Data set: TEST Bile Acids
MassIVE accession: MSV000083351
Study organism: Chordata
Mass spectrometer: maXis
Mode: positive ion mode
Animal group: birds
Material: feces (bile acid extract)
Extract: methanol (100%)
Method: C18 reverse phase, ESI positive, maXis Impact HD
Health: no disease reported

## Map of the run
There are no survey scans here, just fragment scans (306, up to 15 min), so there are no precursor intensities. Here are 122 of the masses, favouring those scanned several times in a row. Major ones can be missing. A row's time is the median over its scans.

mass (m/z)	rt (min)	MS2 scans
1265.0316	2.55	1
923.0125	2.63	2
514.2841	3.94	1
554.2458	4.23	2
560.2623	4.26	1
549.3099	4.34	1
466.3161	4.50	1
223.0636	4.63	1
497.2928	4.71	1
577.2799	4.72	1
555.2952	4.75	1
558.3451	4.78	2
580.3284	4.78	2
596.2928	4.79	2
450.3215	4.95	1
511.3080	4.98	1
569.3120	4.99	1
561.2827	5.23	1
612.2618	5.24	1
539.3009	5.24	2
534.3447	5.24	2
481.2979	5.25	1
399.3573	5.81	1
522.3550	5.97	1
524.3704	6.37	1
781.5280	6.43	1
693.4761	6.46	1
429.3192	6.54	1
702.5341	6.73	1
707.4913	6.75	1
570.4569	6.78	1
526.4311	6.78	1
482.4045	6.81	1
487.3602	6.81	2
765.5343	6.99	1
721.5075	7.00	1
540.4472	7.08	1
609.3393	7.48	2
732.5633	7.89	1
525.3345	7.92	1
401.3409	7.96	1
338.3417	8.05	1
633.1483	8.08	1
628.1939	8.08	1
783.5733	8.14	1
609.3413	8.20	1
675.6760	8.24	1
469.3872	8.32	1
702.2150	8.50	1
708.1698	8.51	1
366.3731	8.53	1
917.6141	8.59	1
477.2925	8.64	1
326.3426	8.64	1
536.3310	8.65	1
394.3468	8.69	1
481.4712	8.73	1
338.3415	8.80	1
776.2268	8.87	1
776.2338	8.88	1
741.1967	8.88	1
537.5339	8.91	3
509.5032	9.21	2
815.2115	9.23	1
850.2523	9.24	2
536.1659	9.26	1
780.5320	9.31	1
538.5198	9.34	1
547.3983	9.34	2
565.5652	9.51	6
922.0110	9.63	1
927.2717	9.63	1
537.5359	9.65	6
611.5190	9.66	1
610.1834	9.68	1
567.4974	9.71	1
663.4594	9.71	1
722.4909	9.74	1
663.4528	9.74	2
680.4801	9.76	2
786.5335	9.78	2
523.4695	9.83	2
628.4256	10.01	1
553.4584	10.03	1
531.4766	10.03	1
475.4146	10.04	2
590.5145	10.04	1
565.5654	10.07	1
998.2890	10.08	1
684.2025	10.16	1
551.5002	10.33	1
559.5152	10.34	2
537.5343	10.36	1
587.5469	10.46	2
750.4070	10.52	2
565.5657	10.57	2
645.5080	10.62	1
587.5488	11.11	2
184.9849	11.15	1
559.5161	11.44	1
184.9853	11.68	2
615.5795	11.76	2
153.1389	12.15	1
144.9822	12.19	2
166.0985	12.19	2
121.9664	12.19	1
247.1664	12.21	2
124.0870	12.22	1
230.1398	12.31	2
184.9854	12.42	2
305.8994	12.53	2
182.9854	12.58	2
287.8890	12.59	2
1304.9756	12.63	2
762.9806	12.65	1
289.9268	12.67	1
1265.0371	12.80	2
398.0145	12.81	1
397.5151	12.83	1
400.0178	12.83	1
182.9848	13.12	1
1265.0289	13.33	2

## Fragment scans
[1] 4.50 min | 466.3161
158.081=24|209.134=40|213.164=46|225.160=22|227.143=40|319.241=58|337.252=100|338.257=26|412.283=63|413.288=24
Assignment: [M+H]+ of C26H43NO6. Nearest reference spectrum glycocholic acid, CC(CCC(=O)NCC(=O)O)C1CCC2C3C(O)CC4CC(O)CCC4(C)C3CC(O)C12C; the fit is partial, so an isomer is as likely.
Annotated peaks:
  412.283 C26H38NO3+
  337.252 C24H33O+
  319.241 C24H31+
  227.143 C16H19O+
  213.164 C16H21+
  158.081 C7H12NO3+

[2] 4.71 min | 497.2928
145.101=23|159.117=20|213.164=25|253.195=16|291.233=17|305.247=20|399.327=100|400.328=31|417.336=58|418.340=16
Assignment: CARP toxin, C27H48O8S, [M+H-2H2O]+, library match (level 2). SMILES CC(CCCC(CO)COS(=O)(=O)O)C1CCC2C3C(O)CC4CC(O)CCC4(C)C3CC(O)C12C. Belongs to Lipids and lipid-like molecules / Steroids and steroid derivatives.
Annotated peaks:
  417.336 C27H45O3+
  399.327 C27H43O2+
  305.247 C20H33O2+
  291.233 C19H31O2+
  253.195 C19H25+
  213.164 C16H21+
  159.117 C12H15+
  145.101 C11H13+

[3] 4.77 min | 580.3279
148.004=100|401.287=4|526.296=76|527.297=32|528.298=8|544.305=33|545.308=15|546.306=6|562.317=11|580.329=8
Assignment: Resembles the [M+Na]+ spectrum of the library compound (CC(CCC(O)C(C)C(=O)NCCS(=O)(=O)O)C1CCC2C3C(O)CC4CC(O)CCC4(C)C3CC(O)C12C, m/z 596.3228); the precursor differs by -O. Ion C29H51NNaO7S+, neutral C29H51NO7S. Probably one oxygen fewer (a deoxy form); the site is not known. The scaffold is a hypothesis.
Annotated peaks:
  580.329 C29H51NNaO7S+ (precursor)
  562.317 C29H49NNaO6S+
  148.004 C2H7NNaO3S+

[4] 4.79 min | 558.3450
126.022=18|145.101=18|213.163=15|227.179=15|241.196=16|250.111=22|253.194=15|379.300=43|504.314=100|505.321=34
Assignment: Comes out with scan 3, and the two masses fit one molecule, C29H51NO7S, as [M+Na]+ there and [M+H]+ here. [M+H]+ of C29H51NO7S; a weak lead is CC(CCCC(C)C1CCC2C3C(O)CC4CC(O)CCC4(C)C3CC(O)C12C)C(=O)NCCS(=O)(=O)O or something close to it. (p = 0.51). Likely class: Steroids and steroid derivatives.
Structure candidates for C29H51NO7S [M+H]+, most likely first:
  CC(CCCC(C)C1CCC2C3C(O)CC4CC(O)CCC4(C)C3CC(O)C12C)C(=O)NCCS(=O)(=O)O, p=27%
  CC(CCCC(C)C1C(O)CC2C3C(O)CC4CC(O)CCC4(C)C3CCC21C)C(=O)NCCS(=O)(=O)O (in silico), p=6%
  CC(CCCC(C)C1CCC2C3C(O)CC4CC(O)CC(O)C4(C)C3CCC12C)C(=O)NCCS(=O)(=O)O, p=5%
  not listed, p=62%
Annotated peaks:
  505.321 C26H49O7S+
  504.314 C29H46NO4S+
  379.300 C27H39O+
  250.111 C10H20NO4S+
  241.196 C18H25+
  227.179 C17H23+
  213.163 C16H21+
  145.101 C11H13+
  126.022 C2H8NO3S+

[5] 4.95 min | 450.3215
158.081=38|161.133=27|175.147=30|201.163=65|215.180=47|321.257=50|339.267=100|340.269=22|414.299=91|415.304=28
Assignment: [M+H]+ of C26H43NO5. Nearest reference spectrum Glycoursodeoxycholic acid, CC(CCC(=O)NCC(=O)O)C1CCC2C3C(O)CC4CC(O)CCC4(C)C3CCC12C; the fit is partial, so an isomer is as likely. Could also be glycodeoxycholic acid (CC(CCC(=O)NCC(=O)O)C1CCC2C3CCC4CC(O)CCC4(C)C3CC(O)C12C).
Annotated peaks:
  414.299 C26H40NO3+
  339.267 C24H35O+
  321.257 C24H33+
  215.180 C16H23+
  201.163 C15H21+
  175.147 C13H19+
  161.133 C12H17+
  158.081 C7H12NO3+

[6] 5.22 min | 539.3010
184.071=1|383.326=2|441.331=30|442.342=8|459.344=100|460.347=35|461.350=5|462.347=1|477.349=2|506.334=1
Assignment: Likely formula C27H48O7S ([M+Na]+, ion C27H48NaO7S+). (p = 0.87). Likely class: Steroids and steroid derivatives. A better scan would help confirm this.
Annotated peaks:
  459.344 C27H48NaO4+

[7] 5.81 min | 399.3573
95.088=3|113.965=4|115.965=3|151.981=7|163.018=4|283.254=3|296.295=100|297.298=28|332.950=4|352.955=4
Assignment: [M+H]+ of C23H46N2O3; probably pendecamaine, CCCCCCCCCCCCCCCC(=O)NCCC[N+](C)(C)CC(=O)[O-] or a near isomer. (p = 0.74). Likely class: Carboxylic acids and derivatives. A better scan would help confirm this.
Annotated peaks:
  296.295 C19H38NO+

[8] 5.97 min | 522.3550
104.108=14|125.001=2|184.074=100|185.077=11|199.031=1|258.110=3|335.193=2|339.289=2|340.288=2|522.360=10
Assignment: [M+H]+ of LPC 18:1, C26H52NO7P (rule-based lipid annotation). Double-bond position and branching are not determined.
Annotated peaks:
  522.360 C26H53NO7P+ (precursor)
  184.074 C5H15NO4P+

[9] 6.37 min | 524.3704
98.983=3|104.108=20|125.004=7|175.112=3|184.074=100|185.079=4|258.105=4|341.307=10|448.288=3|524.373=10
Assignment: lysophosphatidylcholine; LPC 18:0; C26H54NO7P; [M+H]+.
Annotated peaks:
  524.373 C26H55NO7P+ (precursor)
  341.307 C24H39N+•
  184.074 C5H15NO4P+

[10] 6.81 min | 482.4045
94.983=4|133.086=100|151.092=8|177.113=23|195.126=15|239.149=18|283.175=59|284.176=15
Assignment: Likely formula C25H52O7 ([M+NH4]+, ion C25H56NO7+). (p = 0.90). Likely class: Organooxygen compounds.
Structure candidates for C25H52O7 [M+NH4]+, most likely first:
  CCCCCCCCCCCCCOCCOCCOCCOCCOCCOCCO, p=24%
  CCCCCCCCCCCC(C)OCCOCCOCCOCCOCCOCCO (in silico), p=8%
  not listed, p=68%
Annotated peaks:
  283.175 C12H27O7+
  239.149 C10H23O6+
  195.126 C11H17NO2+•

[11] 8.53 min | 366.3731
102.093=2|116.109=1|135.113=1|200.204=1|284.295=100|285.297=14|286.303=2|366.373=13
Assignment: [M+H]+ of C24H47NO; probably N-cyclohexyloctadecanamide, CCCCCCCCCCCCCCCCCC(=O)NC1CCCCC1 or a near isomer. (p = 0.78). Likely class: Fatty Acyls.
Annotated peaks:
  366.373 C24H48NO+ (precursor)
  284.295 C18H38NO+

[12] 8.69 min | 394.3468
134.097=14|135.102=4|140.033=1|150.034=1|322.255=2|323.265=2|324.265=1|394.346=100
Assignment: [M+H]+ of C28H43N, probably DODPA, CC(C)(C)CC(C)(C)c1ccc(Nc2ccc(C(C)(C)CC(C)(C)C)cc2)cc1. A better scan would help confirm this. (p = 0.72).
Structure candidates for C28H43N [M+H]+, most likely first:
  DODPA, CC(C)(C)CC(C)(C)c1ccc(Nc2ccc(C(C)(C)CC(C)(C)C)cc2)cc1, p=72%
  CCC(C)CC(C)(C)c1ccc(Nc2ccc(C(C)(C)CC(C)(C)C)cc2)cc1, p=8%
  CC(C)CCC(C)(C)c1ccc(Nc2ccc(C(C)(C)CC(C)(C)C)cc2)cc1, p=3%
  not listed, p=17%
Annotated peaks:
  394.346 C28H44N+ (precursor)
  134.097 C9H12N+

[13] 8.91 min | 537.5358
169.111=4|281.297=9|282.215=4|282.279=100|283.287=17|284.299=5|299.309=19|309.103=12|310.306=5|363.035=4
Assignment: Likely formula C34H68N2O2 ([M+H]+, ion C34H69N2O2+). A better scan would help confirm this. (p = 0.88).
Structure candidates for C34H68N2O2 [M+H]+, most likely first:
  N-[2-(hexadecanoylamino)ethyl]hexadecanamide, CCCCCCCCCCCCCCCC(=O)NCCNC(=O)CCCCCCCCCCCCCCC, p=37%
  2-hexyl-N-[2-(2-hexyldecanoylamino)ethyl]decanamide, CCCCCCCCC(CCCCCC)C(=O)NCCNC(=O)C(CCCCCC)CCCCCCCC, p=3%
  not listed, p=60%
Annotated peaks:
  282.279 C18H36NO+

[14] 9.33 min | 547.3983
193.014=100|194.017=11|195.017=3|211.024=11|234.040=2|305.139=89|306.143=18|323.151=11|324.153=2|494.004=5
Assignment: Likely formula C33H54O6 ([M+H]+, ion C33H55O6+). (p = 0.98). Likely class: Benzene and substituted derivatives.
Structure candidates for C33H54O6 [M+H]+, most likely first:
  Tris(2-ethylhexyl)trimellitate, CCCCC(CC)COC(=O)c1ccc(C(=O)OCC(CC)CCCC)c(C(=O)OCC(CC)CCCC)c1, p=27%
  trioctyl benzene-1,2,4-tricarboxylate, CCCCCCCCOC(=O)c1ccc(C(=O)OCCCCCCCC)c(C(=O)OCCCCCCCC)c1, p=19%
  tris(6-methylheptyl) benzene-1,2,4-tricarboxylate, CC(C)CCCCCOC(=O)c1ccc(C(=O)OCCCCCC(C)C)c(C(=O)OCCCCCC(C)C)c1, p=5%
  trioctan-2-yl benzene-1,2,4-tricarboxylate, CCCCCCC(C)OC(=O)c1ccc(C(=O)OC(C)CCCCCC)c(C(=O)OC(C)CCCCCC)c1, p=4%
  not listed, p=45%
Annotated peaks:
  305.139 C17H21O5+
  211.024 C9H7O6+
  193.014 C9H5O5+

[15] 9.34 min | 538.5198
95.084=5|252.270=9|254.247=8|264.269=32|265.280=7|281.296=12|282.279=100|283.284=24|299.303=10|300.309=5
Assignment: The fragments point to ceramide: Cer 18:1;O2/16:0, C34H67NO3, [M+H]+. Double-bond positions are not determined.
Annotated peaks:
  282.279 C18H36NO+
  264.269 C18H34N+
  254.247 C16H32NO+

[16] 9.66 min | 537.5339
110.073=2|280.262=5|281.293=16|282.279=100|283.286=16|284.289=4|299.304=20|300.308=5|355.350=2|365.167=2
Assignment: [M+H]+ of C34H68N2O2; a weak lead is N-[2-(hexadecanoylamino)ethyl]hexadecanamide, CCCCCCCCCCCCCCCC(=O)NCCNC(=O)CCCCCCCCCCCCCCC or something close to it. (p = 0.65). Likely class: Fatty Acyls. A better scan would help confirm this.
Annotated peaks:
  282.279 C18H36NO+

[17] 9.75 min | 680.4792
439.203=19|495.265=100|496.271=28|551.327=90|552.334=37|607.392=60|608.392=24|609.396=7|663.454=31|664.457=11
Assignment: [M+NH4]+ of C42H63O4P, probably Tris(2,4-di-tert-butylphenyl)phosphate, CC(C)(C)c1ccc(OP(=O)(Oc2ccc(C(C)(C)C)cc2C(C)(C)C)Oc2ccc(C(C)(C)C)cc2C(C)(C)C)c(C(C)(C)C)c1. (p = 0.80).
Structure candidates for C42H63O4P [M+NH4]+, most likely first:
  Tris(2,4-di-tert-butylphenyl)phosphate, CC(C)(C)c1ccc(OP(=O)(Oc2ccc(C(C)(C)C)cc2C(C)(C)C)Oc2ccc(C(C)(C)C)cc2C(C)(C)C)c(C(C)(C)C)c1, p=80%
  not listed, p=20%
Annotated peaks:
  663.454 C42H64O4P+
  607.392 C38H56O4P+
  551.327 C34H48O4P+
  495.265 C30H40O4P+
  439.203 C26H32O4P+

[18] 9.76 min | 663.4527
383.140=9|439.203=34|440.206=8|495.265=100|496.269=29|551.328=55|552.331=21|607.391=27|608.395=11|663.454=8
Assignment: Comes out with scan 17, and the two masses fit one molecule, C42H63O4P, as [M+NH4]+ there and [M+H]+ here. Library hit: Tris(2,4-di-tert-butylphenyl)phosphate; C42H63O4P; [M+H]+; CC(C)(C)c1cc(C(C)(C)C)ccc1OP(=O)(Oc1ccc(C(C)(C)C)cc1C(C)(C)C)Oc1ccc(C(C)(C)C)cc1C(C)(C)C. Class: Organic acids and derivatives > Organic phosphoric acids and derivatives.
Annotated peaks:
  663.454 C42H64O4P+ (precursor)
  607.391 C38H56O4P+
  551.328 C34H48O4P+
  495.265 C30H40O4P+
  439.203 C26H32O4P+
  383.140 C22H24O4P+

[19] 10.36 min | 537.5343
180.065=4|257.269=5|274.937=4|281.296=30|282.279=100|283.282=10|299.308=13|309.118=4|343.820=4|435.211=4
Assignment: [M+H]+ of C34H68N2O2; a weak lead is N-[2-(hexadecanoylamino)ethyl]hexadecanamide, CCCCCCCCCCCCCCCC(=O)NCCNC(=O)CCCCCCCCCCCCCCC or something close to it. (p = 0.67). Likely class: Fatty Acyls. A better scan would help confirm this.
Annotated peaks:
  282.279 C18H36NO+
  281.296 C18H37N2+

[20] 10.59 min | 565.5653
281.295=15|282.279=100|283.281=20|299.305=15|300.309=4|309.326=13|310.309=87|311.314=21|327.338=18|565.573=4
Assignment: [M+H]+ of C36H72N2O2; probably N-[2-(hexadecanoylamino)ethyl]octadecanamide, CCCCCCCCCCCCCCCCCC(=O)NCCNC(=O)CCCCCCCCCCCCCCC or a near isomer. (p = 0.73). Likely class: Fatty Acyls.
Annotated peaks:
  565.573 C36H73N2O2+ (precursor)
  327.338 C20H43N2O+
  310.309 C20H40NO+
  309.326 C20H41N2+
  299.305 C18H39N2O+
  282.279 C18H36NO+
  281.295 C18H37N2+

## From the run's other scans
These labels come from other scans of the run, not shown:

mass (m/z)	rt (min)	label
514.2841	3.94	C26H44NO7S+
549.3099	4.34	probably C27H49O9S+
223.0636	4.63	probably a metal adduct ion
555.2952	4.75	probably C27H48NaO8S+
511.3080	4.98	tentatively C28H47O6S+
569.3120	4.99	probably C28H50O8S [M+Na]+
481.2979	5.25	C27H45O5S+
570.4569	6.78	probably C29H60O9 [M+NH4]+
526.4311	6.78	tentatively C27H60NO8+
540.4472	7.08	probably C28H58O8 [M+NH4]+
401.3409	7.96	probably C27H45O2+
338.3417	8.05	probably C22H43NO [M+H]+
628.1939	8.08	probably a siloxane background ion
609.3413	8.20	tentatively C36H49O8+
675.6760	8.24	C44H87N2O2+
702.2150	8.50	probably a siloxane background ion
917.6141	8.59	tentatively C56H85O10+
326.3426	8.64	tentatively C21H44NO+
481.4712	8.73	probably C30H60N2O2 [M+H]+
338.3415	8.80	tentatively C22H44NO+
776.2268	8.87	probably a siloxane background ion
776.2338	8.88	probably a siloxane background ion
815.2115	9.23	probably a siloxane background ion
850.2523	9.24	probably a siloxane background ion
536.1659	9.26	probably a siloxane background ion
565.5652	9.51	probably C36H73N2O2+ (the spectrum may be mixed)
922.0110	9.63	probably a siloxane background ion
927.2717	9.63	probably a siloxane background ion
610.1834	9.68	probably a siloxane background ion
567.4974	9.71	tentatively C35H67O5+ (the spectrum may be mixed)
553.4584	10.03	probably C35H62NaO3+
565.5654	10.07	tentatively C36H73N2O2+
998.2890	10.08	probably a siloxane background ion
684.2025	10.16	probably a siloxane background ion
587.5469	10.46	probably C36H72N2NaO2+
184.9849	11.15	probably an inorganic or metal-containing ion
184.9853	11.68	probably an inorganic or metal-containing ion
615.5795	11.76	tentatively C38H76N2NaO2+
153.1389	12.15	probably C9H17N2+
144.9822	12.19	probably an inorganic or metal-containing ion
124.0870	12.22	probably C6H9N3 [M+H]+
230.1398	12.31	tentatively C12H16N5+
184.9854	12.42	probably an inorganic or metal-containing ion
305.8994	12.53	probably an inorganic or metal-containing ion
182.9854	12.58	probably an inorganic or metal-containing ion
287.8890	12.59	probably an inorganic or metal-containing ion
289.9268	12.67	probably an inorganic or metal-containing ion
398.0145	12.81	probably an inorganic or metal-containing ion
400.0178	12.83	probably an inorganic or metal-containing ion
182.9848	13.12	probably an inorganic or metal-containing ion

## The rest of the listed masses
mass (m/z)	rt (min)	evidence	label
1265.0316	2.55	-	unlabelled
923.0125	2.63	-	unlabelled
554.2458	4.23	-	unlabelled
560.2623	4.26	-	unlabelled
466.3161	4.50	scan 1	tentatively glycocholic acid or an isomer, C26H43NO6 [M+H]+
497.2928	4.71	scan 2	putatively CARP toxin, C27H48O8S [M+H-2H2O]+
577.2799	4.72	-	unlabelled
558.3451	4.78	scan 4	tentatively CC(CCCC(C)C1CCC2C3C(O)CC4CC(O)CCC4(C)C3CC(O)C12C)C(=O)NCCS(=O)(=O)O or an isomer, C29H51NO7S [M+H]+
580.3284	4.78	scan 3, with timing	probably [M+Na]+ of the molecule that gives 558.3451 (C29H51NO7S)
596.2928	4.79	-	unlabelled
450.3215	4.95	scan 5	tentatively Glycoursodeoxycholic acid or an isomer, C26H43NO5 [M+H]+
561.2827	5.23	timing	probably [M+2Na-H]+ of the molecule that gives 539.3009 (C27H48O7S)
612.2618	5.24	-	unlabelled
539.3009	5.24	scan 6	probably C27H48O7S [M+Na]+
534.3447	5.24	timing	probably [M+NH4]+ of the molecule that gives 539.3009 (C27H48O7S)
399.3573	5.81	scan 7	likely pendecamaine or an isomer, C23H46N2O3 [M+H]+, usually a lab contaminant
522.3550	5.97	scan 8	LPC 18:1, C26H52NO7P [M+H]+
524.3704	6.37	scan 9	LPC 18:0, C26H54NO7P [M+H]+
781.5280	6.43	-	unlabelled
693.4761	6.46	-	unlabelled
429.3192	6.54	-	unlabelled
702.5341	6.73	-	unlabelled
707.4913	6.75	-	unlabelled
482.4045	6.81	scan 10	probably C25H52O7 [M+NH4]+
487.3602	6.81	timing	probably [M+Na]+ of the molecule that gives 482.4045 (C25H52O7)
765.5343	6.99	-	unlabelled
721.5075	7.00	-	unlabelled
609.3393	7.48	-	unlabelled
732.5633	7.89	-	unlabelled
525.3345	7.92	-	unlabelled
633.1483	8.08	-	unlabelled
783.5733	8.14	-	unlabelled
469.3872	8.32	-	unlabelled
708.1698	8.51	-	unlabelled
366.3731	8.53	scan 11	likely N-cyclohexyloctadecanamide or an isomer, C24H47NO [M+H]+, usually a lab contaminant
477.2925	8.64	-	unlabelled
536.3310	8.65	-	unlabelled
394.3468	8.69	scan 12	likely DODPA, C28H43N [M+H]+, usually a lab contaminant
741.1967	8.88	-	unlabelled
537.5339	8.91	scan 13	probably C34H68N2O2 [M+H]+
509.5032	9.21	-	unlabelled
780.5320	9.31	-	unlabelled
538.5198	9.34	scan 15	Cer 18:1;O2/16:0, C34H67NO3 [M+H]+
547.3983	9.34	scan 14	probably C33H54O6 [M+H]+
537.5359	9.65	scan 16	tentatively N-[2-(hexadecanoylamino)ethyl]hexadecanamide or an isomer, C34H68N2O2 [M+H]+, usually a lab contaminant
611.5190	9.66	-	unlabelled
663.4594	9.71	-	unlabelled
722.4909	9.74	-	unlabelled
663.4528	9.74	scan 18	putatively Tris(2,4-di-tert-butylphenyl)phosphate, C42H63O4P [M+H]+, usually a lab contaminant
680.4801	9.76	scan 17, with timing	probably [M+NH4]+ of the molecule that gives 663.4528 (putatively Tris(2,4-di-tert-butylphenyl)phosphate), usually a lab contaminant
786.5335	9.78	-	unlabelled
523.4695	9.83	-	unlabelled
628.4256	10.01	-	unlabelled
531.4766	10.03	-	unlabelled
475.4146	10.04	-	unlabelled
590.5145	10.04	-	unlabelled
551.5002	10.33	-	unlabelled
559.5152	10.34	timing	probably [M+Na]+ of the molecule that gives 537.5343 (tentatively N-[2-(hexadecanoylamino)ethyl]hexadecanamide or an isomer), usually a lab contaminant
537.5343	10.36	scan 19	tentatively N-[2-(hexadecanoylamino)ethyl]hexadecanamide or an isomer, C34H68N2O2 [M+H]+, usually a lab contaminant
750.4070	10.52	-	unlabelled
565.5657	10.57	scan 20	likely N-[2-(hexadecanoylamino)ethyl]octadecanamide or an isomer, C36H72N2O2 [M+H]+, usually a lab contaminant
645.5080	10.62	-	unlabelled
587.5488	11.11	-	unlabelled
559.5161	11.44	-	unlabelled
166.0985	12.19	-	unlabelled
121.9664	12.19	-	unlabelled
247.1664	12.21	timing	probably [2M+H]+ of the molecule that gives 124.0870 (C6H9N3)
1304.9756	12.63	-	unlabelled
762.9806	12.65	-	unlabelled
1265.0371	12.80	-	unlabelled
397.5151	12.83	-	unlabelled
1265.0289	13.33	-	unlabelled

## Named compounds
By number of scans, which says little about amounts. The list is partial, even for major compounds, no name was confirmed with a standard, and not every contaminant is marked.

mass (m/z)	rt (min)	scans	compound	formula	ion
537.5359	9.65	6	tentatively N-[2-(hexadecanoylamino)ethyl]hexadecanamide or an isomer, usually a lab contaminant	C34H68N2O2	[M+H]+
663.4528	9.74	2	putatively Tris(2,4-di-tert-butylphenyl)phosphate, usually a lab contaminant	C42H63O4P	[M+H]+
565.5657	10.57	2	likely N-[2-(hexadecanoylamino)ethyl]octadecanamide or an isomer, usually a lab contaminant	C36H72N2O2	[M+H]+
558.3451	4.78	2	tentatively CC(CCCC(C)C1CCC2C3C(O)CC4CC(O)CCC4(C)C3CC(O)C12C)C(=O)NCCS(=O)(=O)O or an isomer	C29H51NO7S	[M+H]+
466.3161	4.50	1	tentatively glycocholic acid or an isomer	C26H43NO6	[M+H]+
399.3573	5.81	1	likely pendecamaine or an isomer, usually a lab contaminant	C23H46N2O3	[M+H]+
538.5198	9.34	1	Cer 18:1;O2/16:0	C34H67NO3	[M+H]+
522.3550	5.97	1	LPC 18:1	C26H52NO7P	[M+H]+
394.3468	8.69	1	likely DODPA, usually a lab contaminant	C28H43N	[M+H]+
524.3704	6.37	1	LPC 18:0	C26H54NO7P	[M+H]+
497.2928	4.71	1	putatively CARP toxin	C27H48O8S	[M+H-2H2O]+
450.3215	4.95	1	tentatively Glycoursodeoxycholic acid or an isomer	C26H43NO5	[M+H]+
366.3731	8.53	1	likely N-cyclohexyloctadecanamide or an isomer, usually a lab contaminant	C24H47NO	[M+H]+